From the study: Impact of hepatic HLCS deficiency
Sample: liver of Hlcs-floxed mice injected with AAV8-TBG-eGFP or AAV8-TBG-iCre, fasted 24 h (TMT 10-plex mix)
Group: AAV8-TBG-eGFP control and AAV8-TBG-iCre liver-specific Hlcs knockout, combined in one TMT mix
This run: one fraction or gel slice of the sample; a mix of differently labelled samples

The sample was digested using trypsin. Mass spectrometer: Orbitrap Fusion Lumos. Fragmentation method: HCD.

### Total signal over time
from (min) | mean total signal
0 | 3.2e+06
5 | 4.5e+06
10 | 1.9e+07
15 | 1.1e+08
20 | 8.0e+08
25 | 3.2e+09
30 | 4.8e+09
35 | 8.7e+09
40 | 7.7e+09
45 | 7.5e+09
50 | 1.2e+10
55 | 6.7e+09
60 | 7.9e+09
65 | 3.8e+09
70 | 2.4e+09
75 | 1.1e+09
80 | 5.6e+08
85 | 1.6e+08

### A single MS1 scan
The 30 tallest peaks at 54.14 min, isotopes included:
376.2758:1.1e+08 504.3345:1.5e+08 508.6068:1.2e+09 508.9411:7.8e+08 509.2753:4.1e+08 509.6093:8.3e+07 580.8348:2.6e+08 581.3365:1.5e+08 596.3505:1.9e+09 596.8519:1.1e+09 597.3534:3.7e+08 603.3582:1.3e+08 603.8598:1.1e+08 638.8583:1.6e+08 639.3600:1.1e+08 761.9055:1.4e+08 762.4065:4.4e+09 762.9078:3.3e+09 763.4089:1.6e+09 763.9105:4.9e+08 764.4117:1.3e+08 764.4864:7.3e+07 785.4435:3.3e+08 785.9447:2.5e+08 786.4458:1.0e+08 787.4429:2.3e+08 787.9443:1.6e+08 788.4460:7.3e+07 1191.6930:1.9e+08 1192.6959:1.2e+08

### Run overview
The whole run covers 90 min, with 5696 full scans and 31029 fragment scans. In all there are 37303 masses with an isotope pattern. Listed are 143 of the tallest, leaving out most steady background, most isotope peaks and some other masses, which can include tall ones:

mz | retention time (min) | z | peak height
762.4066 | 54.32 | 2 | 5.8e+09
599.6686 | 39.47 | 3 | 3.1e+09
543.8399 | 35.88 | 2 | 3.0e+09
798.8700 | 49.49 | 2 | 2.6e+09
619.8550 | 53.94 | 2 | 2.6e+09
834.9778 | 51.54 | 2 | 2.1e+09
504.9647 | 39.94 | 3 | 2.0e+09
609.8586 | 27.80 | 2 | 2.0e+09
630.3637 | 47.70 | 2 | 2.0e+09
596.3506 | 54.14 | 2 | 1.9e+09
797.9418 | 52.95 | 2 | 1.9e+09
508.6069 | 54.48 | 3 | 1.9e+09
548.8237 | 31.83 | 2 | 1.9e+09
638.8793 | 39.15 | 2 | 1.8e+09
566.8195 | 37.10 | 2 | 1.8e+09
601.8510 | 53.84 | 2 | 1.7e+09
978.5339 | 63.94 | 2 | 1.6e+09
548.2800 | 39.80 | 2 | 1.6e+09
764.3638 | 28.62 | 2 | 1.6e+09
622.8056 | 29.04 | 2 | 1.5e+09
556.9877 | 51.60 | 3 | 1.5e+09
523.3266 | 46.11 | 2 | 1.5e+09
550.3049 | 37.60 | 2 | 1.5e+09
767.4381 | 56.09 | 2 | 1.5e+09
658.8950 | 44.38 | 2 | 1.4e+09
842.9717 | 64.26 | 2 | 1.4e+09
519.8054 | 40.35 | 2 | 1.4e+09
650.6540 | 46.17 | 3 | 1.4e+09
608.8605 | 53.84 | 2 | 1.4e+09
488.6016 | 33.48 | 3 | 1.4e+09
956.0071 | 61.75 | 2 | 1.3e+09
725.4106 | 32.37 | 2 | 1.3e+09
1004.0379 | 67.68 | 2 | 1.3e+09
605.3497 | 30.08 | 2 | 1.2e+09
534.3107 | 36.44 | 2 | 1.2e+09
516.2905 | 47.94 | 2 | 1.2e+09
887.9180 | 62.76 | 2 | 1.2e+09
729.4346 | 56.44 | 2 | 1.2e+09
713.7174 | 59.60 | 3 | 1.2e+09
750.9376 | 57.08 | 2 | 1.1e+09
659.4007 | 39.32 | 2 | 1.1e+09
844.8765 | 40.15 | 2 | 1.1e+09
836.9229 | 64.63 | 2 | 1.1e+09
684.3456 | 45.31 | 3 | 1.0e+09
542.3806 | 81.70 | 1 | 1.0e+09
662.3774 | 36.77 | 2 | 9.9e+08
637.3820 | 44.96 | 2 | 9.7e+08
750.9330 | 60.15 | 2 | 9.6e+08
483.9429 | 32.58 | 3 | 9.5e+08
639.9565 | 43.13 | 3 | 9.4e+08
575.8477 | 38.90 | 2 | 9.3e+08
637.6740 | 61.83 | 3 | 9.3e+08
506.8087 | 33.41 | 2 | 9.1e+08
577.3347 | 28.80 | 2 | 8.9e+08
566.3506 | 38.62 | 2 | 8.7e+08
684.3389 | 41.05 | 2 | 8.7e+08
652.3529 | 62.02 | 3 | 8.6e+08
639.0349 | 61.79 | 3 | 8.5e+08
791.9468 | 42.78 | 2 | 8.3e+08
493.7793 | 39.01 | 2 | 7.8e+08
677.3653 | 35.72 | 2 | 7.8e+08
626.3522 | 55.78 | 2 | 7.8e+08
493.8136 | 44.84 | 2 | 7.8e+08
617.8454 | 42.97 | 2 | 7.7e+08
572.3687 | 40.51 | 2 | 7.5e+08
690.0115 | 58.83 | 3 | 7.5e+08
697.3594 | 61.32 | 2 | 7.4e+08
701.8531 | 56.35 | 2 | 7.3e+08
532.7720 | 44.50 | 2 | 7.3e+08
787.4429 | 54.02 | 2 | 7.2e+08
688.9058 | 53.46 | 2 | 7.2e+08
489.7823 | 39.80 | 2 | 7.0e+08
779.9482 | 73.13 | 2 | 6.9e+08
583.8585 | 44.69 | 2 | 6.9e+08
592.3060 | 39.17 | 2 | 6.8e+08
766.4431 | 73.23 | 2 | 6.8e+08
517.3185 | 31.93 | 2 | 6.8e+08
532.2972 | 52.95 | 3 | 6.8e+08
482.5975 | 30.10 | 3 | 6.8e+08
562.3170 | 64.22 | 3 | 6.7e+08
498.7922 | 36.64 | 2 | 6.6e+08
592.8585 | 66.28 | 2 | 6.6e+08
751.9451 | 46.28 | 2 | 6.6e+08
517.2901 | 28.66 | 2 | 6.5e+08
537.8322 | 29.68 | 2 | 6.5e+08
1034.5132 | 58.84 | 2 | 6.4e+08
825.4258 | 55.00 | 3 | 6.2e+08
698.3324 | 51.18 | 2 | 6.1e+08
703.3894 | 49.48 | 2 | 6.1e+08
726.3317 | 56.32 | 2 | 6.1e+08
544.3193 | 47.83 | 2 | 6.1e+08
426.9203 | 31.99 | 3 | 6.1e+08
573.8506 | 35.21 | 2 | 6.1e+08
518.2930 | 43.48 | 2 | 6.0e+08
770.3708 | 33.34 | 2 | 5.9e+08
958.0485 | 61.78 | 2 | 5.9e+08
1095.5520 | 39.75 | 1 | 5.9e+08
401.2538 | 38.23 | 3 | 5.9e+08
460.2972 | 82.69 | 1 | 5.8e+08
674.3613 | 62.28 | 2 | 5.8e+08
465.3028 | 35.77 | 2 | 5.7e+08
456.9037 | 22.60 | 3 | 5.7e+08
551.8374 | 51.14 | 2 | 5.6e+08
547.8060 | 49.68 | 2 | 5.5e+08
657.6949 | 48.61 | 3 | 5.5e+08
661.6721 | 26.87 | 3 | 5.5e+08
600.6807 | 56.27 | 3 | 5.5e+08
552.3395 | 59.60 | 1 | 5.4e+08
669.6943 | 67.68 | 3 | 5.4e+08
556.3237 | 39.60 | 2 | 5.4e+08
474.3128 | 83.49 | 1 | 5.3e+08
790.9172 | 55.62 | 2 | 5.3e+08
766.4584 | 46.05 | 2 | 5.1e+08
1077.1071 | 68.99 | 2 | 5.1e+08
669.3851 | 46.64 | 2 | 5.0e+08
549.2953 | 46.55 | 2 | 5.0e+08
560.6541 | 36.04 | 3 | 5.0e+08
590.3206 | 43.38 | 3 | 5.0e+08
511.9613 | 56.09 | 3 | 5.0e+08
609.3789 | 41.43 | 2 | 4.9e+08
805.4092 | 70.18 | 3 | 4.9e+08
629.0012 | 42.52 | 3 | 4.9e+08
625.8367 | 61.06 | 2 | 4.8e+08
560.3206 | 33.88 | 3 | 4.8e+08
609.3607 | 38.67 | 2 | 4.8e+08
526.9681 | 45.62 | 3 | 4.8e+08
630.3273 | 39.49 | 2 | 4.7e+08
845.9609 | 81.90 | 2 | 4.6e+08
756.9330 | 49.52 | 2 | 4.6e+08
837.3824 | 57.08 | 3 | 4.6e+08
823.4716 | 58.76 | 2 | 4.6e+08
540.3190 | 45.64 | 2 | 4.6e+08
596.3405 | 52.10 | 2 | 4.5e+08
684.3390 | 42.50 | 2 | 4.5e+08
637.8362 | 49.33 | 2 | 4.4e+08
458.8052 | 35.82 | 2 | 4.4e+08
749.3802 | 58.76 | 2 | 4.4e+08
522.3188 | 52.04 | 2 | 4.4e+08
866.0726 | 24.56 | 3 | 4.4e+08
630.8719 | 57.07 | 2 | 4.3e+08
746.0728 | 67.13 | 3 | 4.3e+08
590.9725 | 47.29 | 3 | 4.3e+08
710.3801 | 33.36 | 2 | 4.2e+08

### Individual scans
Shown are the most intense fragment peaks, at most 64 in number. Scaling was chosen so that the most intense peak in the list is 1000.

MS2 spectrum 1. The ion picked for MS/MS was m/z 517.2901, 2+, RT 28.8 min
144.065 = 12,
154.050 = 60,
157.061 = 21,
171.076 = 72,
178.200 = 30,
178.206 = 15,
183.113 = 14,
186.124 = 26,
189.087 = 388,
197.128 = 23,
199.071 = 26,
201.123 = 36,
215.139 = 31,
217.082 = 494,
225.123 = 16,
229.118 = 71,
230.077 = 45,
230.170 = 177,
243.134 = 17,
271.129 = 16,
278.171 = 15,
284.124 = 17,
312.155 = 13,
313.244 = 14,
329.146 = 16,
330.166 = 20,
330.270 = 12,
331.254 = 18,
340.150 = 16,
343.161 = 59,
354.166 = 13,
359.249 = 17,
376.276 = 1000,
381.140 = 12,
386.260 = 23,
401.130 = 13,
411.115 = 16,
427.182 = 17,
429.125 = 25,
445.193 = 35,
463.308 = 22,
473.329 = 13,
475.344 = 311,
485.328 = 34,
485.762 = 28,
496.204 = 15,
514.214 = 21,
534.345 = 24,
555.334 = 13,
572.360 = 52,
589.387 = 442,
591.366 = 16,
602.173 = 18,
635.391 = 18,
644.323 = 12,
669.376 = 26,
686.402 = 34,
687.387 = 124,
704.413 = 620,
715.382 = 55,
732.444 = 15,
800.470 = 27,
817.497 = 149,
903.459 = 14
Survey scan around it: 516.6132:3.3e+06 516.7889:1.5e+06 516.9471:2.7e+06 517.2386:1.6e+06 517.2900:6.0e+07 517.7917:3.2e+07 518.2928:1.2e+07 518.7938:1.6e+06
Call: SEIDNVK(+229.16)
Match probability: 98%
Explained peaks:
144.065 = 12 (?),
154.050 = 60 (?),
157.061 = 21 (?),
171.076 = 72 (?),
178.200 = 30 (?),
178.206 = 15 (?),
183.113 = 14 (?),
186.124 = 26 (?),
189.087 = 388 (a2),
197.128 = 23 (?),
199.071 = 26 (b2-18),
201.123 = 36 (internal-ID-28),
215.139 = 31 (internal-EI-28),
217.082 = 494 (b2),
225.123 = 16 (internal-EI-18),
229.118 = 71 (internal-ID),
230.077 = 45 (internal-DN),
230.170 = 177 (tag ion),
243.134 = 17 (internal-EI),
271.129 = 16 (?),
278.171 = 15 (?),
284.124 = 17 (?),
312.155 = 13 (b3-18),
313.244 = 14 (?),
329.146 = 16 (internal-DNV),
330.166 = 20 (b3),
330.270 = 12 (?),
331.254 = 18 (?),
340.150 = 16 (?),
343.161 = 59 (internal-IDN),
354.166 = 13 (?),
359.249 = 17 (y1-17),
376.276 = 1000 (y1),
381.140 = 12 (?),
386.260 = 23 (?),
401.130 = 13 (?),
411.115 = 16 (?),
427.182 = 17 (b4-18),
429.125 = 25 (?),
445.193 = 35 (b4),
463.308 = 22 (?),
473.329 = 13 (?),
475.344 = 311 (y2),
485.328 = 34 (?),
485.762 = 28 (?),
496.204 = 15 (?),
514.214 = 21 (?),
534.345 = 24 (?),
555.334 = 13 (?),
572.360 = 52 (y3-17),
589.387 = 442 (y3),
591.366 = 16 (?),
602.173 = 18 (?),
635.391 = 18 (?),
644.323 = 12 (?),
669.376 = 26 (?),
686.402 = 34 (y4-18),
687.387 = 124 (y4-17),
704.413 = 620 (y4),
715.382 = 55 (?),
732.444 = 15 (?),
800.470 = 27 (y5-17),
817.497 = 149 (y5),
903.459 = 14 (?)

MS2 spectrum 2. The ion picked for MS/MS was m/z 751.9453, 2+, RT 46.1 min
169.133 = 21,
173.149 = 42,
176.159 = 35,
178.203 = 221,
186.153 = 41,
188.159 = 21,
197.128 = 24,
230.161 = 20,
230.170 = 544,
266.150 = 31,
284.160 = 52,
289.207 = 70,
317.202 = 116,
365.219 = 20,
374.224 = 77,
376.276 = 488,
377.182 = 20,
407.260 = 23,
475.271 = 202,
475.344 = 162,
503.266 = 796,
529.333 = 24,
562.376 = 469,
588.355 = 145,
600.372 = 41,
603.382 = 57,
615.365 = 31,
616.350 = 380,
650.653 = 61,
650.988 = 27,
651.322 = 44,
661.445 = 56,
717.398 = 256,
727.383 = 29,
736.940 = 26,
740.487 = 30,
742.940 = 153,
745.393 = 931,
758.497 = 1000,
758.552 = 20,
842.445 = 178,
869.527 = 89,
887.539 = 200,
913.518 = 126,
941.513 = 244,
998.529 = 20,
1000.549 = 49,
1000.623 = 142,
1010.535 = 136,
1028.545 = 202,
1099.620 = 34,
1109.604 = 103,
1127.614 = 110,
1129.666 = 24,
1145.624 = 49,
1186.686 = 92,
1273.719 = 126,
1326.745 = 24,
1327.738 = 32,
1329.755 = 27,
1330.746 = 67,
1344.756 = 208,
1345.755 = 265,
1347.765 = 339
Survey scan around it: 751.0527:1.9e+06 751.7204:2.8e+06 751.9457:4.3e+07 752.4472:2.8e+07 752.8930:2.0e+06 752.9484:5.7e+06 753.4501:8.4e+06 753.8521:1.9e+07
Call: (+229.16)-SGEIEPVSVK(+229.16)
Match probability: 99%
Explained peaks:
169.133 = 21 (internal-PV-28),
173.149 = 42 (?),
176.159 = 35 (?),
178.203 = 221 (?),
186.153 = 41 (?),
188.159 = 21 (?),
197.128 = 24 (internal-PV),
230.161 = 20 (?),
230.170 = 544 (tag ion),
266.150 = 31 (internal-PVS-18),
284.160 = 52 (internal-PVS),
289.207 = 70 (a1),
317.202 = 116 (b1),
365.219 = 20 (?),
374.224 = 77 (b2),
376.276 = 488 (y1),
377.182 = 20 (?),
407.260 = 23 (?),
475.271 = 202 (a3),
475.344 = 162 (y2),
503.266 = 796 (b3),
529.333 = 24 (?),
562.376 = 469 (y3),
588.355 = 145 (a4),
600.372 = 41 (?),
603.382 = 57 (?),
615.365 = 31 (?),
616.350 = 380 (b4),
650.653 = 61 (?),
650.988 = 27 (?),
651.322 = 44 (?),
661.445 = 56 (y4),
717.398 = 256 (a5),
727.383 = 29 (b5-18),
736.940 = 26 (?),
740.487 = 30 (y5-18),
742.940 = 153 (parent-18^2),
745.393 = 931 (b5),
758.497 = 1000 (y5),
758.552 = 20 (?),
842.445 = 178 (b6),
869.527 = 89 (y6-18),
887.539 = 200 (y6),
913.518 = 126 (a7),
941.513 = 244 (b7),
998.529 = 20 (?),
1000.549 = 49 (a8),
1000.623 = 142 (y7),
1010.535 = 136 (b8-18),
1028.545 = 202 (b8),
1099.620 = 34 (a9),
1109.604 = 103 (b9-18),
1127.614 = 110 (b9),
1129.666 = 24 (y8),
1145.624 = 49 (?),
1186.686 = 92 (y9),
1273.719 = 126 (?),
1326.745 = 24 (?),
1327.738 = 32 (?),
1329.755 = 27 (?),
1330.746 = 67 (?),
1344.756 = 208 (?),
1345.755 = 265 (?),
1347.765 = 339 (?)

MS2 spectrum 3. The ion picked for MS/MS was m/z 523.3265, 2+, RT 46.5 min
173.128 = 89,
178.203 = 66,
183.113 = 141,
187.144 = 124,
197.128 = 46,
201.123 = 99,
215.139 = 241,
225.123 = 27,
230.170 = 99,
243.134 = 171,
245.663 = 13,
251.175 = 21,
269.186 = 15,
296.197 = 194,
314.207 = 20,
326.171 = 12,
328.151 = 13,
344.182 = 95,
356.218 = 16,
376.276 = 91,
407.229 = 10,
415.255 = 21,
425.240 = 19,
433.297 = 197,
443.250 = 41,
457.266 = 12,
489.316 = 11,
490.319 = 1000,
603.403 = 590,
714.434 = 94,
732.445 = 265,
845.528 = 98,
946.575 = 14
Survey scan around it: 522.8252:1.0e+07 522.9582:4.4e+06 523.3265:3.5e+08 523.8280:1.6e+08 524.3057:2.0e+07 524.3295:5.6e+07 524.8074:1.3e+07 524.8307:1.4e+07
Call: VTLELGGK(+229.16)
Match probability: 99%
Explained peaks:
173.128 = 89 (a2),
178.203 = 66 (?),
183.113 = 141 (b2-18),
187.144 = 124 (internal-TL-28),
197.128 = 46 (internal-TL-18),
201.123 = 99 (b2),
215.139 = 241 (internal-TL),
225.123 = 27 (internal-LE-18),
230.170 = 99 (tag ion),
243.134 = 171 (internal-LE),
245.663 = 13 (?),
251.175 = 21 (?),
269.186 = 15 (?),
296.197 = 194 (b3-18),
314.207 = 20 (b3),
326.171 = 12 (internal-TLE-18),
328.151 = 13 (?),
344.182 = 95 (internal-TLE),
356.218 = 16 (internal-LEL),
376.276 = 91 (y1),
407.229 = 10 (?),
415.255 = 21 (a4),
425.240 = 19 (b4-18),
433.297 = 197 (y2),
443.250 = 41 (b4),
457.266 = 12 (internal-TLEL),
489.316 = 11 (?),
490.319 = 1000 (y3),
603.403 = 590 (y4),
714.434 = 94 (y5-18),
732.445 = 265 (y5),
845.528 = 98 (y6),
946.575 = 14 (y7)

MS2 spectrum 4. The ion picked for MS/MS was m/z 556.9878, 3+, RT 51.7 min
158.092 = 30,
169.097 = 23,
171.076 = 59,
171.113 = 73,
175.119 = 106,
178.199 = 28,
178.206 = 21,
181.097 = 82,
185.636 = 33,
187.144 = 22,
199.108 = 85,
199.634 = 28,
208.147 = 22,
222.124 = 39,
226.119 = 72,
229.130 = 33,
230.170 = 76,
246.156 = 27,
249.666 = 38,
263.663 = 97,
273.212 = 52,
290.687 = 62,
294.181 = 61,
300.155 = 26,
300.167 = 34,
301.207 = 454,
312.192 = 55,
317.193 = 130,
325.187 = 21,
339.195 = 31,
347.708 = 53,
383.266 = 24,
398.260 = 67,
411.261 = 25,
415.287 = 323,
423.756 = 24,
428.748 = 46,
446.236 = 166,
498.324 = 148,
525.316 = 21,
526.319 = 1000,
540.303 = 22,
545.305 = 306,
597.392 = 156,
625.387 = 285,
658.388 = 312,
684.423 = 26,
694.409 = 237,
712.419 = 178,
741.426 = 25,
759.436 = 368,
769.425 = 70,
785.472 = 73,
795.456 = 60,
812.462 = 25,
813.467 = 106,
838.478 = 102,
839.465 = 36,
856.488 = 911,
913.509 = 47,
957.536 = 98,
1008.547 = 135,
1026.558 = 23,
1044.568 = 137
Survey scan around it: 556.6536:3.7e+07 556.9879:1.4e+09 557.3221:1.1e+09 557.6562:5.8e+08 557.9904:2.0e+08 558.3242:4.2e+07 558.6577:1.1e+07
Call: (+229.16)-APQVSTPTLVEAAR
Match probability: 99%
Explained peaks:
158.092 = 30 (y1-17),
169.097 = 23 (?),
171.076 = 59 (?),
171.113 = 73 (internal-TP-28),
175.119 = 106 (y1),
178.199 = 28 (?),
178.206 = 21 (?),
181.097 = 82 (internal-TP-18),
185.636 = 33 (?),
187.144 = 22 (?),
199.108 = 85 (internal-TP),
199.634 = 28 (?),
208.147 = 22 (?),
222.124 = 39 (?),
226.119 = 72 (internal-PQ),
229.130 = 33 (y2-17),
230.170 = 76 (tag ion),
246.156 = 27 (y2),
249.666 = 38 (?),
263.663 = 97 (?),
273.212 = 52 (a1),
290.687 = 62 (?),
294.181 = 61 (internal-PTL-18),
300.155 = 26 (internal-TPT),
300.167 = 34 (y3-17),
301.207 = 454 (b1),
312.192 = 55 (internal-PTL),
317.193 = 130 (y3),
325.187 = 21 (internal-PQV),
339.195 = 31 (?),
347.708 = 53 (?),
383.266 = 24 (?),
398.260 = 67 (b2),
411.261 = 25 (internal-PTLV),
415.287 = 323 (?),
423.756 = 24 (?),
428.748 = 46 (y8^2),
446.236 = 166 (y4),
498.324 = 148 (a3),
525.316 = 21 (?),
526.319 = 1000 (b3),
540.303 = 22 (internal-PTLVE),
545.305 = 306 (y5),
597.392 = 156 (a4),
625.387 = 285 (b4),
658.388 = 312 (y6),
684.423 = 26 (a5),
694.409 = 237 (b5-18),
712.419 = 178 (b5),
741.426 = 25 (y7-18),
759.436 = 368 (y7),
769.425 = 70 (?),
785.472 = 73 (a6),
795.456 = 60 (b6-18),
812.462 = 25 (?),
813.467 = 106 (b6),
838.478 = 102 (y8-18),
839.465 = 36 (y8-17),
856.488 = 911 (y8),
913.509 = 47 (?),
957.536 = 98 (y9),
1008.547 = 135 (?),
1026.558 = 23 (y10-18),
1044.568 = 137 (y10)

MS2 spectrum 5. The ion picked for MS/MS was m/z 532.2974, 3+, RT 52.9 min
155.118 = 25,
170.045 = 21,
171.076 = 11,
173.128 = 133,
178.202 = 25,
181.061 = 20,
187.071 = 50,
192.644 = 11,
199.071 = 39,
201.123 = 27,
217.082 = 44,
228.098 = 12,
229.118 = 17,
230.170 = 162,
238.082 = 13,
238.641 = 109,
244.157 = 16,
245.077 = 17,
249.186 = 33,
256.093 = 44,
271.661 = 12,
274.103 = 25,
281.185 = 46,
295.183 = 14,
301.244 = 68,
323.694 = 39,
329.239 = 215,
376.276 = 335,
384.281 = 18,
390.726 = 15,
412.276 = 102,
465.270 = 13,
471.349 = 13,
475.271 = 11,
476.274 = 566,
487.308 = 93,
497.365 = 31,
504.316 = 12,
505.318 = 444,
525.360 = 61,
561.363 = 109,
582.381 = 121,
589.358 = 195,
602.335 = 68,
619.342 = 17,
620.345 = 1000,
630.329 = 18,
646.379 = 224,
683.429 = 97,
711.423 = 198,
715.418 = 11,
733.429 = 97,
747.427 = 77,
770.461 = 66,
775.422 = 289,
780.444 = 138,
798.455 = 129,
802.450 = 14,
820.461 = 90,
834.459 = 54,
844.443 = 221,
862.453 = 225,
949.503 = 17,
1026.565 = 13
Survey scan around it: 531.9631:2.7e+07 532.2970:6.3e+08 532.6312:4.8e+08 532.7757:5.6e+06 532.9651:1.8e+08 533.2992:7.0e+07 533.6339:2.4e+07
Call: (+229.16)-VM(+15.99)IGESIDEK(+229.16)
Match probability: 99%
Explained peaks:
155.118 = 25 (?),
170.045 = 21 (?),
171.076 = 11 (?),
173.128 = 133 (internal-SI-28),
178.202 = 25 (?),
181.061 = 20 (?),
187.071 = 50 (internal-GE),
192.644 = 11 (?),
199.071 = 39 (internal-ES-18),
201.123 = 27 (internal-SI),
217.082 = 44 (internal-ES),
228.098 = 12 (?),
229.118 = 17 (internal-ID),
230.170 = 162 (tag ion),
238.082 = 13 (?),
238.641 = 109 (?),
244.157 = 16 (y2-18^2),
245.077 = 17 (internal-DE),
249.186 = 33 (?),
256.093 = 44 (internal-GES-18),
271.661 = 12 (?),
274.103 = 25 (internal-GES),
281.185 = 46 (?),
295.183 = 14 (?),
301.244 = 68 (a1),
323.694 = 39 (?),
329.239 = 215 (b1),
376.276 = 335 (y1),
384.281 = 18 (?),
390.726 = 15 (?),
412.276 = 102 (b2-64),
465.270 = 13 (?),
471.349 = 13 (?),
475.271 = 11 (?),
476.274 = 566 (b2),
487.308 = 93 (y2-18),
497.365 = 31 (?),
504.316 = 12 (?),
505.318 = 444 (y2),
525.360 = 61 (b3-64),
561.363 = 109 (a3),
582.381 = 121 (b4-64),
589.358 = 195 (b3),
602.335 = 68 (y3-18),
619.342 = 17 (?),
620.345 = 1000 (y3),
630.329 = 18 (?),
646.379 = 224 (b4),
683.429 = 97 (?),
711.423 = 198 (b5-64),
715.418 = 11 (y4-18),
733.429 = 97 (y4),
747.427 = 77 (a5),
770.461 = 66 (?),
775.422 = 289 (b5),
780.444 = 138 (?),
798.455 = 129 (b6-64),
802.450 = 14 (y5-18),
820.461 = 90 (y5),
834.459 = 54 (a6),
844.443 = 221 (b6-18),
862.453 = 225 (b6),
949.503 = 17 (y6),
1026.565 = 13 (b8-64)

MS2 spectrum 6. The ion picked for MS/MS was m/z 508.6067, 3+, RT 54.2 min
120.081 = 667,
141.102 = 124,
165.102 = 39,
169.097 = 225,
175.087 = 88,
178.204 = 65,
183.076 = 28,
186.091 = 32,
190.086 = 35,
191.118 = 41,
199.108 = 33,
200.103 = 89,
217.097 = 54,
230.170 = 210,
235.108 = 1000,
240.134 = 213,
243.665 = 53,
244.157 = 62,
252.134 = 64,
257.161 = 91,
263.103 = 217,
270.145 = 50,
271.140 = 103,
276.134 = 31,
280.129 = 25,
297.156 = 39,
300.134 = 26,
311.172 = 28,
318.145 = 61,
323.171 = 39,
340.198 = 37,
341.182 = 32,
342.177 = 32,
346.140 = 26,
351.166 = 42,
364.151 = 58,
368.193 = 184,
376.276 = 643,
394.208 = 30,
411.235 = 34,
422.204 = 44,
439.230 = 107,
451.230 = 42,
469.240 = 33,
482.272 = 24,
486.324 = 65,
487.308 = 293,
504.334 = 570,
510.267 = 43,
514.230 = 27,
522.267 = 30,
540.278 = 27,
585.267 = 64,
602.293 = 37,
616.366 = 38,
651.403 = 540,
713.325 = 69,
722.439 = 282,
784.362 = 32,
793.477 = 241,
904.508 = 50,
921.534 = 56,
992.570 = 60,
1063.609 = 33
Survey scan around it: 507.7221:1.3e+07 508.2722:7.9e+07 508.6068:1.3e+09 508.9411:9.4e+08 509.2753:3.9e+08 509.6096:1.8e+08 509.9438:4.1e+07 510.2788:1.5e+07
Call: DFTPAAQAAFQK(+229.16)
Match probability: 99%
Explained peaks:
120.081 = 667 (immonium F),
141.102 = 124 (internal-PA-28),
165.102 = 39 (?),
169.097 = 225 (internal-PA),
175.087 = 88 (?),
178.204 = 65 (?),
183.076 = 28 (?),
186.091 = 32 (?),
190.086 = 35 (?),
191.118 = 41 (?),
199.108 = 33 (internal-TP),
200.103 = 89 (internal-AQ),
217.097 = 54 (?),
230.170 = 210 (tag ion),
235.108 = 1000 (a2),
240.134 = 213 (internal-PAA),
243.665 = 53 (?),
244.157 = 62 (y2-17^2),
252.134 = 64 (internal-TPA-18),
257.161 = 91 (?),
263.103 = 217 (b2),
270.145 = 50 (internal-TPA),
271.140 = 103 (internal-AAQ),
276.134 = 31 (internal-FQ),
280.129 = 25 (?),
297.156 = 39 (?),
300.134 = 26 (?),
311.172 = 28 (?),
318.145 = 61 (?),
323.171 = 39 (?),
340.198 = 37 (?),
341.182 = 32 (internal-TPAA),
342.177 = 32 (internal-AAQA),
346.140 = 26 (b3-18),
351.166 = 42 (?),
364.151 = 58 (b3),
368.193 = 184 (internal-PAAQ),
376.276 = 643 (y1),
394.208 = 30 (?),
411.235 = 34 (?),
422.204 = 44 (?),
439.230 = 107 (internal-PAAQA),
451.230 = 42 (?),
469.240 = 33 (?),
482.272 = 24 (?),
486.324 = 65 (y2-18),
487.308 = 293 (y2-17),
504.334 = 570 (y2),
510.267 = 43 (internal-PAAQAA),
514.230 = 27 (b5-18),
522.267 = 30 (?),
540.278 = 27 (?),
585.267 = 64 (b6-18),
602.293 = 37 (?),
616.366 = 38 (?),
651.403 = 540 (y3),
713.325 = 69 (b7-18),
722.439 = 282 (y4),
784.362 = 32 (b8-18),
793.477 = 241 (y5),
904.508 = 50 (y6-17),
921.534 = 56 (y6),
992.570 = 60 (y7),
1063.609 = 33 (y8)

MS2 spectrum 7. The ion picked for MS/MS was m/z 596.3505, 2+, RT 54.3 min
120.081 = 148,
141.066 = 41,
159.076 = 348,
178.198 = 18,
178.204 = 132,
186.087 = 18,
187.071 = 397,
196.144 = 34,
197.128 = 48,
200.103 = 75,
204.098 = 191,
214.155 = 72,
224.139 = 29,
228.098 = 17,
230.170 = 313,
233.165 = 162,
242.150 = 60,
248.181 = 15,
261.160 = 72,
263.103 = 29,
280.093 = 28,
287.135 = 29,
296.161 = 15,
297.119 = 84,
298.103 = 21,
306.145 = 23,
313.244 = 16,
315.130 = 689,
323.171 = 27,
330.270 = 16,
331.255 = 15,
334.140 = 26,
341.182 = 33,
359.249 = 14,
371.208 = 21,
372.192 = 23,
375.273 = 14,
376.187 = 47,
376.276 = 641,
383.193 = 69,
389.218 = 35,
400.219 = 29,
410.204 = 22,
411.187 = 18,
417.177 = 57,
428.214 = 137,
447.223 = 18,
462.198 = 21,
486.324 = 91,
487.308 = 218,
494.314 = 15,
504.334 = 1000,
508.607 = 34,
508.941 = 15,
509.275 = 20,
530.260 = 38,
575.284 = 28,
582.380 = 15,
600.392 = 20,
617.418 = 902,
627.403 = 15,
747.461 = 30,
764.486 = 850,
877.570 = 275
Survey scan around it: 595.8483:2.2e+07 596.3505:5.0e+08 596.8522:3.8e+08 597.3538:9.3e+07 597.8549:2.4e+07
Call: DAQLFIQK(+229.16)
Match probability: 99%
Explained peaks:
120.081 = 148 (immonium F),
141.066 = 41 (?),
159.076 = 348 (a2),
178.198 = 18 (?),
178.204 = 132 (?),
186.087 = 18 (?),
187.071 = 397 (b2),
196.144 = 34 (?),
197.128 = 48 (?),
200.103 = 75 (internal-AQ),
204.098 = 191 (?),
214.155 = 72 (internal-QL-28),
224.139 = 29 (?),
228.098 = 17 (?),
230.170 = 313 (tag ion),
233.165 = 162 (internal-LF-28),
242.150 = 60 (internal-QL),
248.181 = 15 (?),
261.160 = 72 (internal-LF),
263.103 = 29 (?),
280.093 = 28 (?),
287.135 = 29 (a3),
296.161 = 15 (?),
297.119 = 84 (b3-18),
298.103 = 21 (b3-17),
306.145 = 23 (?),
313.244 = 16 (?),
315.130 = 689 (b3),
323.171 = 27 (?),
330.270 = 16 (?),
331.255 = 15 (?),
334.140 = 26 (?),
341.182 = 33 (?),
359.249 = 14 (y1-17),
371.208 = 21 (?),
372.192 = 23 (?),
375.273 = 14 (?),
376.187 = 47 (?),
376.276 = 641 (y1),
383.193 = 69 (?),
389.218 = 35 (internal-QLF),
400.219 = 29 (a4),
410.204 = 22 (b4-18),
411.187 = 18 (b4-17),
417.177 = 57 (?),
428.214 = 137 (b4),
447.223 = 18 (?),
462.198 = 21 (?),
486.324 = 91 (y2-18),
487.308 = 218 (y2-17),
494.314 = 15 (?),
504.334 = 1000 (y2),
508.607 = 34 (?),
508.941 = 15 (?),
509.275 = 20 (?),
530.260 = 38 (?),
575.284 = 28 (b5),
582.380 = 15 (?),
600.392 = 20 (y3-17),
617.418 = 902 (y3),
627.403 = 15 (?),
747.461 = 30 (y4-17),
764.486 = 850 (y4),
877.570 = 275 (y5)

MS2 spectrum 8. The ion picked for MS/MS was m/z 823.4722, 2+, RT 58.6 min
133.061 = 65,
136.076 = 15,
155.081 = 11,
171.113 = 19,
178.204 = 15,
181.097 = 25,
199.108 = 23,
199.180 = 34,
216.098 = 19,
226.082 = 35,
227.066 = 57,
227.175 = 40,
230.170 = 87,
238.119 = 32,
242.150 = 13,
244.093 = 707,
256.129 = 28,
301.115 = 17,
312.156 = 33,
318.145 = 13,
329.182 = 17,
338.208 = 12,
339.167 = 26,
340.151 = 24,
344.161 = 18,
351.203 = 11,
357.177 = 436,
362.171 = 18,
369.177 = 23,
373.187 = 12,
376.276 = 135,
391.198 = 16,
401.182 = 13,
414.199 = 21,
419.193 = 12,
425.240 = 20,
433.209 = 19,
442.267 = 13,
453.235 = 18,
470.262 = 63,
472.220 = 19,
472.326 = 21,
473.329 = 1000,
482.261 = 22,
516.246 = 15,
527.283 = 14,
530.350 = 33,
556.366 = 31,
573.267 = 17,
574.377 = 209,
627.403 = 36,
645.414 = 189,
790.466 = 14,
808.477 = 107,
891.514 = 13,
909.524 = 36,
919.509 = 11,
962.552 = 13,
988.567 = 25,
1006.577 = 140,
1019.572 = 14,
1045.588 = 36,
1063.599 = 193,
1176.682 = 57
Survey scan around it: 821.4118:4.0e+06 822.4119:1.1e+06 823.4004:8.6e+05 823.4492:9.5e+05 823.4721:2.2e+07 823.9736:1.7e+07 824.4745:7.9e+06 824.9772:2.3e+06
Call: DQLLLGPTYATPK(+229.16)
Match probability: 99%
Explained peaks:
133.061 = 65 (?),
136.076 = 15 (immonium Y),
155.081 = 11 (internal-GP),
171.113 = 19 (internal-LG),
178.204 = 15 (?),
181.097 = 25 (internal-PT-18),
199.108 = 23 (internal-PT),
199.180 = 34 (internal-LL-28),
216.098 = 19 (a2),
226.082 = 35 (b2-18),
227.066 = 57 (b2-17),
227.175 = 40 (internal-LL),
230.170 = 87 (tag ion),
238.119 = 32 (internal-GPT-18),
242.150 = 13 (internal-QL),
244.093 = 707 (b2),
256.129 = 28 (internal-GPT),
301.115 = 17 (?),
312.156 = 33 (?),
318.145 = 13 (?),
329.182 = 17 (a3),
338.208 = 12 (?),
339.167 = 26 (b3-18),
340.151 = 24 (b3-17),
344.161 = 18 (internal-PTY-18),
351.203 = 11 (?),
357.177 = 436 (b3),
362.171 = 18 (internal-PTY),
369.177 = 23 (?),
373.187 = 12 (?),
376.276 = 135 (y1),
391.198 = 16 (?),
401.182 = 13 (?),
414.199 = 21 (?),
419.193 = 12 (internal-GPTY),
425.240 = 20 (?),
433.209 = 19 (internal-PTYA),
442.267 = 13 (a4),
453.235 = 18 (b4-17),
470.262 = 63 (b4),
472.220 = 19 (?),
472.326 = 21 (?),
473.329 = 1000 (y2),
482.261 = 22 (?),
516.246 = 15 (?),
527.283 = 14 (?),
530.350 = 33 (?),
556.366 = 31 (y3-18),
573.267 = 17 (?),
574.377 = 209 (y3),
627.403 = 36 (y4-18),
645.414 = 189 (y4),
790.466 = 14 (y5-18),
808.477 = 107 (y5),
891.514 = 13 (y6-18),
909.524 = 36 (y6),
919.509 = 11 (?),
962.552 = 13 (?),
988.567 = 25 (y7-18),
1006.577 = 140 (y7),
1019.572 = 14 (?),
1045.588 = 36 (y8-18),
1063.599 = 193 (y8),
1176.682 = 57 (y9)

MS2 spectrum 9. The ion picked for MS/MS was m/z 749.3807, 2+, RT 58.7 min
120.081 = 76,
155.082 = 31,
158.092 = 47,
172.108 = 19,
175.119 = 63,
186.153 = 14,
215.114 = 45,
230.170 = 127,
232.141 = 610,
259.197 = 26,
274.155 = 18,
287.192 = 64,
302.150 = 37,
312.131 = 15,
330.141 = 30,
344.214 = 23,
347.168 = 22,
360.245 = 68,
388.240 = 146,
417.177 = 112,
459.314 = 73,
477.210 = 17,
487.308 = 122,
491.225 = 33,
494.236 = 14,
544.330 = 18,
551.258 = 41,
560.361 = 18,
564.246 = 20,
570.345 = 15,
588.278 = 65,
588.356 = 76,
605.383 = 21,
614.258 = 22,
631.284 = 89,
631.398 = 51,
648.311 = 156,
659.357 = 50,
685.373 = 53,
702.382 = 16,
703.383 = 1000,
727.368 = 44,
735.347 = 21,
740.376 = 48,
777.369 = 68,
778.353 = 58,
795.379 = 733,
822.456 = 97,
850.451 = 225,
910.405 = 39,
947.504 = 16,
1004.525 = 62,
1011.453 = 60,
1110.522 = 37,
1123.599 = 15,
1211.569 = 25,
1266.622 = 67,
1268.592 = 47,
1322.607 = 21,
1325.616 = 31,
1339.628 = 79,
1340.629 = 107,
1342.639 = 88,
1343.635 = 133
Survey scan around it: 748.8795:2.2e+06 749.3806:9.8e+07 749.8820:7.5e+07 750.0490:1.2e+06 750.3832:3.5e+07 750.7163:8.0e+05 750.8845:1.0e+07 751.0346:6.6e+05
Call: (+229.16)-GTVTDFPGFDGR
Match probability: 99%
Explained peaks:
120.081 = 76 (immonium F),
155.082 = 31 (internal-PG),
158.092 = 47 (y1-17),
172.108 = 19 (?),
175.119 = 63 (y1),
186.153 = 14 (?),
215.114 = 45 (y2-17),
230.170 = 127 (tag ion),
232.141 = 610 (y2),
259.197 = 26 (a1),
274.155 = 18 (?),
287.192 = 64 (b1),
302.150 = 37 (internal-FPG),
312.131 = 15 (?),
330.141 = 30 (y3-17),
344.214 = 23 (?),
347.168 = 22 (y3),
360.245 = 68 (a2),
388.240 = 146 (b2),
417.177 = 112 (internal-DFPG),
459.314 = 73 (a3),
477.210 = 17 (y4-17),
487.308 = 122 (b3),
491.225 = 33 (?),
494.236 = 14 (y4),
544.330 = 18 (?),
551.258 = 41 (y5),
560.361 = 18 (a4),
564.246 = 20 (?),
570.345 = 15 (b4-18),
588.278 = 65 (?),
588.356 = 76 (b4),
605.383 = 21 (?),
614.258 = 22 (?),
631.284 = 89 (y6-17),
631.398 = 51 (?),
648.311 = 156 (y6),
659.357 = 50 (?),
685.373 = 53 (b5-18),
702.382 = 16 (?),
703.383 = 1000 (b5),
727.368 = 44 (?),
735.347 = 21 (?),
740.376 = 48 (parent-18^2),
777.369 = 68 (y7-18),
778.353 = 58 (y7-17),
795.379 = 733 (y7),
822.456 = 97 (a6),
850.451 = 225 (b6),
910.405 = 39 (y8),
947.504 = 16 (b7),
1004.525 = 62 (b8),
1011.453 = 60 (y9),
1110.522 = 37 (y10),
1123.599 = 15 (?),
1211.569 = 25 (y11),
1266.622 = 67 (b10),
1268.592 = 47 (?),
1322.607 = 21 (?),
1325.616 = 31 (?),
1339.628 = 79 (?),
1340.629 = 107 (?),
1342.639 = 88 (?),
1343.635 = 133 (?)

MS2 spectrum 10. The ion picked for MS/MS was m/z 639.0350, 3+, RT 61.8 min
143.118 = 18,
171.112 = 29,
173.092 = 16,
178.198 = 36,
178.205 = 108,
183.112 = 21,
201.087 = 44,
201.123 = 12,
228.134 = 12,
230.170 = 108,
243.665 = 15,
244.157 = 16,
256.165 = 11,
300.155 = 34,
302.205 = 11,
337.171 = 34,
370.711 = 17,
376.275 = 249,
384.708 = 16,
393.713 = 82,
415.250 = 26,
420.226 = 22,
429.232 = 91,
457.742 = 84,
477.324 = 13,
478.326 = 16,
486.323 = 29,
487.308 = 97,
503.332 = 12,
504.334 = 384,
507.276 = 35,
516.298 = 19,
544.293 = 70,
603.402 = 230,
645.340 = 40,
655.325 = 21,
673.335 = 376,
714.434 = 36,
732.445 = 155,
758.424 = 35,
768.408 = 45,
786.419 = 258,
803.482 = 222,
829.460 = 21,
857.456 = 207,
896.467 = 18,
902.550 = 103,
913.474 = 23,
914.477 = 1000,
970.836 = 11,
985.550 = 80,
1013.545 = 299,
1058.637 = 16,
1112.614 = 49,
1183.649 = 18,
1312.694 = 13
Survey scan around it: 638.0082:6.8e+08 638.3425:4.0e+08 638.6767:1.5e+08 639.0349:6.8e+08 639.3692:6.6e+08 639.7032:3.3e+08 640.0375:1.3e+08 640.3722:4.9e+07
Call: (+229.16)-ANEELAGVVAEVQK(+229.16)
Match probability: 99%
Explained peaks:
143.118 = 18 (internal-VA-28),
171.112 = 29 (internal-VA),
173.092 = 16 (internal-AE-28),
178.198 = 36 (?),
178.205 = 108 (?),
183.112 = 21 (?),
201.087 = 44 (internal-AE),
201.123 = 12 (?),
228.134 = 12 (internal-VQ),
230.170 = 108 (tag ion),
243.665 = 15 (?),
244.157 = 16 (y2-17^2),
256.165 = 11 (internal-GVV),
300.155 = 34 (internal-VAE),
302.205 = 11 (y3^2),
337.171 = 34 (?),
370.711 = 17 (?),
376.275 = 249 (y1),
384.708 = 16 (?),
393.713 = 82 (?),
415.250 = 26 (b2),
420.226 = 22 (?),
429.232 = 91 (?),
457.742 = 84 (?),
477.324 = 13 (?),
478.326 = 16 (?),
486.323 = 29 (y2-18),
487.308 = 97 (y2-17),
503.332 = 12 (?),
504.334 = 384 (y2),
507.276 = 35 (?),
516.298 = 19 (a3),
544.293 = 70 (b3),
603.402 = 230 (y3),
645.340 = 40 (a4),
655.325 = 21 (b4-18),
673.335 = 376 (b4),
714.434 = 36 (y4-18),
732.445 = 155 (y4),
758.424 = 35 (a5),
768.408 = 45 (b5-18),
786.419 = 258 (b5),
803.482 = 222 (y5),
829.460 = 21 (a6),
857.456 = 207 (b6),
896.467 = 18 (b7-18),
902.550 = 103 (y6),
913.474 = 23 (?),
914.477 = 1000 (b7),
970.836 = 11 (?),
985.550 = 80 (a8),
1013.545 = 299 (b8),
1058.637 = 16 (y8),
1112.614 = 49 (b9),
1183.649 = 18 (b10),
1312.694 = 13 (b11)

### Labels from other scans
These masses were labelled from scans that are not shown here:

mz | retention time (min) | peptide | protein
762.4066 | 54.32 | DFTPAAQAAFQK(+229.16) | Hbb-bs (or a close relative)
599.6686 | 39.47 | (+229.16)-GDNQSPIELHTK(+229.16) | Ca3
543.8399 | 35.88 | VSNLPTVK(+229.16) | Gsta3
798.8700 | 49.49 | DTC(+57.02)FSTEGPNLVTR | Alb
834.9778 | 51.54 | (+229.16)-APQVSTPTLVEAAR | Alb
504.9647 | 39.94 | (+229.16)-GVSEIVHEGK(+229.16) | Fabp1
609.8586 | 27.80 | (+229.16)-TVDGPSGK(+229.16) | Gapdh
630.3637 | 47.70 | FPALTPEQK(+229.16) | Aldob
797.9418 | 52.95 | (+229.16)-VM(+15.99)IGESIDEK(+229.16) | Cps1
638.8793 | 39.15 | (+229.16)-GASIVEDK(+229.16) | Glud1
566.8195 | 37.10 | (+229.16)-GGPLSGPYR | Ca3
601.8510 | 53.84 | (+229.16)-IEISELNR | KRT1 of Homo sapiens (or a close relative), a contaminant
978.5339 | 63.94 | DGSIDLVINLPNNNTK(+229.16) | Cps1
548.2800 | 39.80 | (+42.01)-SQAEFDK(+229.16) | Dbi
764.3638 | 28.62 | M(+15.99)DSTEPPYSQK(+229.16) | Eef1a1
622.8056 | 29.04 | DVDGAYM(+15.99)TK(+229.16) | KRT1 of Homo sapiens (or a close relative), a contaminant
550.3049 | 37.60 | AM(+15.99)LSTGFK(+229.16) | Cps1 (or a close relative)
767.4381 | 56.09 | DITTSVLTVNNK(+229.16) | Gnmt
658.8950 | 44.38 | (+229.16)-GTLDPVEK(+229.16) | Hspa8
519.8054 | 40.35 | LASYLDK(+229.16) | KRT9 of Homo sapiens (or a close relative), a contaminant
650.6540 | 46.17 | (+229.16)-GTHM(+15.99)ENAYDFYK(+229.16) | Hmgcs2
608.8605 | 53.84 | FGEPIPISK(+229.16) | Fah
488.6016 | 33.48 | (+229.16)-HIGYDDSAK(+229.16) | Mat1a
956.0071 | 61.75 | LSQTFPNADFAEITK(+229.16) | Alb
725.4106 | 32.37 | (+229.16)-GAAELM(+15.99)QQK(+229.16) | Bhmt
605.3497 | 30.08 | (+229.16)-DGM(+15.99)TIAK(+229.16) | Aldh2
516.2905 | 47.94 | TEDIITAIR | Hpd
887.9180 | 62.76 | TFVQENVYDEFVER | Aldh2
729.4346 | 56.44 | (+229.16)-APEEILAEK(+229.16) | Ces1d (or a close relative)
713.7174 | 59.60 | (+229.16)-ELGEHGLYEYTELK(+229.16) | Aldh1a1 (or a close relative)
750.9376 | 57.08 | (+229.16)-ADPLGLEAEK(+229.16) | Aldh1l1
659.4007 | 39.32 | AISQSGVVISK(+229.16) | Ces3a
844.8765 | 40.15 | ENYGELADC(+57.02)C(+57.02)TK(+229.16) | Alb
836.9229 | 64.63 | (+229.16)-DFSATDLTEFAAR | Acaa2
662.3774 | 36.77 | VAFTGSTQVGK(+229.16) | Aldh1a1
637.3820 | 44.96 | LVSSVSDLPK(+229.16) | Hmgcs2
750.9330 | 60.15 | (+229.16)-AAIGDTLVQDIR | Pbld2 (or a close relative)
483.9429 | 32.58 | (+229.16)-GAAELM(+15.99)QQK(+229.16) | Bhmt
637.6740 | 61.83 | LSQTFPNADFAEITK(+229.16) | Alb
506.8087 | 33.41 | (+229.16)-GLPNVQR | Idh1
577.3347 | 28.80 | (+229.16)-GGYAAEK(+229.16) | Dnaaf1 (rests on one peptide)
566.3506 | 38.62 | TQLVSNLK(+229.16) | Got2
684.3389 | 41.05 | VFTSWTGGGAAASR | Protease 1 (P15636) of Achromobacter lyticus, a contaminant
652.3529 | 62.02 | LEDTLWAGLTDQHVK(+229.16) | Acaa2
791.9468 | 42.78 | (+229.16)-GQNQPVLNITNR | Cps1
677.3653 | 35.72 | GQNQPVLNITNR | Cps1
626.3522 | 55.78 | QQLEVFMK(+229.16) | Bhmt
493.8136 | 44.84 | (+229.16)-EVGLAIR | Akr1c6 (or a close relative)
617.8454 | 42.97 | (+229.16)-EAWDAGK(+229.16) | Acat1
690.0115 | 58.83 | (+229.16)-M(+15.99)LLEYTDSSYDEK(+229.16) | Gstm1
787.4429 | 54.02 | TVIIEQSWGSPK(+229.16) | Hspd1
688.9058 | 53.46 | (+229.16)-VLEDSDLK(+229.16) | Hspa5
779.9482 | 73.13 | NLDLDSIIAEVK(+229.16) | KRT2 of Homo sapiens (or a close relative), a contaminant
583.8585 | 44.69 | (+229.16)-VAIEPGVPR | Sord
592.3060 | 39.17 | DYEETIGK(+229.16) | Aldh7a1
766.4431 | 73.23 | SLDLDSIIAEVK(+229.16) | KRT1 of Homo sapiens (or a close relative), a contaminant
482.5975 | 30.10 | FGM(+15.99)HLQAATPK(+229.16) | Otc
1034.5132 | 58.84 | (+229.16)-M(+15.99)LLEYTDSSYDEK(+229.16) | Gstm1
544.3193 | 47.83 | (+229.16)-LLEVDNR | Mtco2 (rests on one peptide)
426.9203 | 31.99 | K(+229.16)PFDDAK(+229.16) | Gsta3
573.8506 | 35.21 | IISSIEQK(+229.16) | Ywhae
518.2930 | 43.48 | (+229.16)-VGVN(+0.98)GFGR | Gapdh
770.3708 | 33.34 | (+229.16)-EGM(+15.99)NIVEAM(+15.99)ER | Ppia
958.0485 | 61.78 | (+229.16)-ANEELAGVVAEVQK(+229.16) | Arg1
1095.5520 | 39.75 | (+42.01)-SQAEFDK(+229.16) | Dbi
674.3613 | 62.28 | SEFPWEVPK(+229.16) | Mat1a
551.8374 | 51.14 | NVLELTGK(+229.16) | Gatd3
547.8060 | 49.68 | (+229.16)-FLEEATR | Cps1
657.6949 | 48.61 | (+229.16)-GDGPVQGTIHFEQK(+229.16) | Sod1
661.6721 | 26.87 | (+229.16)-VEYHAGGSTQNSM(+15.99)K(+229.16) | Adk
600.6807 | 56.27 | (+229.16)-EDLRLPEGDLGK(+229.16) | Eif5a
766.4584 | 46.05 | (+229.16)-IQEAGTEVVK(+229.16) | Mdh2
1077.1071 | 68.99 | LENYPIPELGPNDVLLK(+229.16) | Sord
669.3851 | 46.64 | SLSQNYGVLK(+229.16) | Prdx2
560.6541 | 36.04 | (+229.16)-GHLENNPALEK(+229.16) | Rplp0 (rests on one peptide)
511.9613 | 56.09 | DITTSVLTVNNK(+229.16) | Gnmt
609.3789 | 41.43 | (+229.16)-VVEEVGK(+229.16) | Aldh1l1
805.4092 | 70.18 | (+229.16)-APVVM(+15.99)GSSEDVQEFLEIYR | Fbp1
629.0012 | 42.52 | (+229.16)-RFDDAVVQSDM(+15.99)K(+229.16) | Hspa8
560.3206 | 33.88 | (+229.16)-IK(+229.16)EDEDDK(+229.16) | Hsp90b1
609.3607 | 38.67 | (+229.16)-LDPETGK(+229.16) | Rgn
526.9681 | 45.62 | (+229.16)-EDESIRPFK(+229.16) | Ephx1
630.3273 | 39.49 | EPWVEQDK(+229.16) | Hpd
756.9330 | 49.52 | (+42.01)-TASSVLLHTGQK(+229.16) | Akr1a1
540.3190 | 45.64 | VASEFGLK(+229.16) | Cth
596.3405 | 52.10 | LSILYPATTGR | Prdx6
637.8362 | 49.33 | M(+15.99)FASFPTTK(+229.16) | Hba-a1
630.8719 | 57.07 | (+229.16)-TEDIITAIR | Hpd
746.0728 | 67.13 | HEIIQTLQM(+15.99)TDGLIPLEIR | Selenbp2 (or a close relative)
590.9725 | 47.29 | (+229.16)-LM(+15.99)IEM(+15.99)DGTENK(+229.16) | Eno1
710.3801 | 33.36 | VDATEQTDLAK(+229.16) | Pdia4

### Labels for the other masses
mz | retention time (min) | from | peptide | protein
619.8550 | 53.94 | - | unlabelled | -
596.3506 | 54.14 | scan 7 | DAQLFIQK(+229.16) | Cat
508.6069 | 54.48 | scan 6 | DFTPAAQAAFQK(+229.16) | Hbb-bs (or a close relative)
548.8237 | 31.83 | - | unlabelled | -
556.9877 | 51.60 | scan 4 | (+229.16)-APQVSTPTLVEAAR | Alb
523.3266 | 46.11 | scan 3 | VTLELGGK(+229.16) | Aldh1a1 (or a close relative)
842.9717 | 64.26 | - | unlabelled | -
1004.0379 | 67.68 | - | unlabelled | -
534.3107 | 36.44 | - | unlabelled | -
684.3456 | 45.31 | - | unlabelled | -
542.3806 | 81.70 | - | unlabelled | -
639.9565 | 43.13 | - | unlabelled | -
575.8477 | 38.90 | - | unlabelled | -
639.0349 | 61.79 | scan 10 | (+229.16)-ANEELAGVVAEVQK(+229.16) | Arg1
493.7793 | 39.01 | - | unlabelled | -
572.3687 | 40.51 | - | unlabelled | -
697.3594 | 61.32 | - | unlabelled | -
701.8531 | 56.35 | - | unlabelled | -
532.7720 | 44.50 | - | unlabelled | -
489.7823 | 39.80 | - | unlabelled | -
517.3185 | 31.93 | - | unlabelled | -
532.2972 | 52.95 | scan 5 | (+229.16)-VM(+15.99)IGESIDEK(+229.16) | Cps1
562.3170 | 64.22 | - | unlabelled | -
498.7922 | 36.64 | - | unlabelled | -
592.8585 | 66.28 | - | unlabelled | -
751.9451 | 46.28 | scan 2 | (+229.16)-SGEIEPVSVK(+229.16) | Hspe1
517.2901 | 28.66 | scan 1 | SEIDNVK(+229.16) | KRT1 of Homo sapiens (or a close relative), a contaminant
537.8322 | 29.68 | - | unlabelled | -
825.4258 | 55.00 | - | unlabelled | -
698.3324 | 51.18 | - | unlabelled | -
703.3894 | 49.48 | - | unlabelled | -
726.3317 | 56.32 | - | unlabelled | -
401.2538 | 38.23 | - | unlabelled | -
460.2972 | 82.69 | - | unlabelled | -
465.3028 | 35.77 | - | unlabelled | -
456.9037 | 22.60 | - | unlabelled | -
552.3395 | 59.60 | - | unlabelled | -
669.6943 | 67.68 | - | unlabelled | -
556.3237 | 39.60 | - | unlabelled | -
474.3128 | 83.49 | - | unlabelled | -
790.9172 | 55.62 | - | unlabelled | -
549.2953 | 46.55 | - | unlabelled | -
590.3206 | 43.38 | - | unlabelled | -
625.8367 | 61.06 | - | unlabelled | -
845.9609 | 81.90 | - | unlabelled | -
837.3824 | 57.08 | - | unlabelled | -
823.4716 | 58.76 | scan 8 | DQLLLGPTYATPK(+229.16) | Hadhb
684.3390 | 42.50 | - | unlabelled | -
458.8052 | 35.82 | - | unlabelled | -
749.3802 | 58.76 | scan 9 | (+229.16)-GTVTDFPGFDGR | Anxa5
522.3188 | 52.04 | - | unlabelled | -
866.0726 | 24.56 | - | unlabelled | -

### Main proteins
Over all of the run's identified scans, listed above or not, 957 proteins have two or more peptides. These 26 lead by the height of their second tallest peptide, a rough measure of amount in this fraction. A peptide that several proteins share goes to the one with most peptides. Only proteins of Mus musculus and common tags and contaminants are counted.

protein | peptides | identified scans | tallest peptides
Albumin (Alb, P07724) | 22 | 109 | 2.6e+09 2.1e+09 1.3e+09
Carbonic anhydrase 3 (Ca3, P16015) | 10 | 51 | 3.1e+09 1.8e+09 1.1e+08
Carbamoyl-phosphate synthase [ammonia], mitochondrial (Cps1, Q8C196) | 36 | 260 | 1.9e+09 1.6e+09 1.5e+09
Keratin, type II cytoskeletal 1 (KRT1, P04264, Homo sapiens), a common contaminant | 17 | 57 | 1.7e+09 1.5e+09 6.8e+08
Glyceraldehyde-3-phosphate dehydrogenase (Gapdh, P16858) | 9 | 40 | 2.0e+09 1.4e+09 7.6e+08
Aldehyde dehydrogenase 1A1 (Aldh1a1, P24549) | 9 | 66 | 1.5e+09 1.2e+09 9.9e+08
Aldehyde dehydrogenase, mitochondrial (Aldh2, P47738) | 5 | 48 | 1.2e+09 1.2e+09 8.5e+07
Hydroxymethylglutaryl-CoA synthase, mitochondrial (Hmgcs2, P54869) | 5 | 33 | 1.4e+09 9.7e+08 3.8e+07
3-ketoacyl-CoA thiolase, mitochondrial (Acaa2, Q8BWT1) | 8 | 78 | 1.1e+09 8.6e+08 1.3e+08
Betaine--homocysteine S-methyltransferase 1 (Bhmt, O35490) | 13 | 84 | 1.3e+09 7.8e+08 5.1e+08
Glutathione S-transferase A3 (Gsta3, P30115) | 3 | 15 | 3.0e+09 6.1e+08 0
S-adenosylmethionine synthase isoform type-1 (Mat1a, Q91X83) | 7 | 21 | 1.4e+09 5.8e+08 1.7e+07
Sorbitol dehydrogenase (Sord, Q64442) | 7 | 22 | 6.9e+08 5.1e+08 4.6e+07
Cytosolic 10-formyltetrahydrofolate dehydrogenase (Aldh1l1, Q8R0Y6) | 16 | 74 | 1.1e+09 4.9e+08 2.2e+08
Heat shock cognate 71 kDa protein (Hspa8, P63017) | 7 | 24 | 1.4e+09 4.9e+08 1.6e+08
4-hydroxyphenylpyruvate dioxygenase (Hpd, P49429) | 8 | 26 | 1.2e+09 4.7e+08 3.0e+08
Endoplasmic reticulum chaperone BiP (Hspa5, P20029) | 9 | 53 | 7.2e+08 4.2e+08 2.9e+08
Fructose-bisphosphate aldolase B (Aldob, Q91Y97) | 10 | 77 | 2.0e+09 4.0e+08 2.8e+08
Alpha-aminoadipic semialdehyde dehydrogenase (Aldh7a1, Q9DBF1) | 3 | 8 | 6.8e+08 3.9e+08 5.1e+07
60 kDa heat shock protein, mitochondrial (Hspd1, P63038) | 12 | 59 | 7.2e+08 3.6e+08 2.2e+08
Glutamate dehydrogenase 1, mitochondrial (Glud1, P26443) | 11 | 31 | 1.8e+09 3.5e+08 2.0e+08
Peroxisomal acyl-coenzyme A oxidase 1 (Acox1, Q9R0H0) | 13 | 36 | 3.6e+08 3.3e+08 1.9e+08
Peroxiredoxin-6 (Prdx6, O08709) | 4 | 11 | 4.5e+08 3.3e+08 1.5e+07
Aspartate aminotransferase, mitochondrial (Got2, P05202) | 7 | 69 | 8.7e+08 3.2e+08 6.8e+07
Sterol carrier protein 2 (Scp2, P32020) | 14 | 43 | 4.2e+08 3.2e+08 1.8e+08
Serotransferrin (Tf, Q921I1) | 10 | 32 | 3.7e+08 3.2e+08 1.5e+08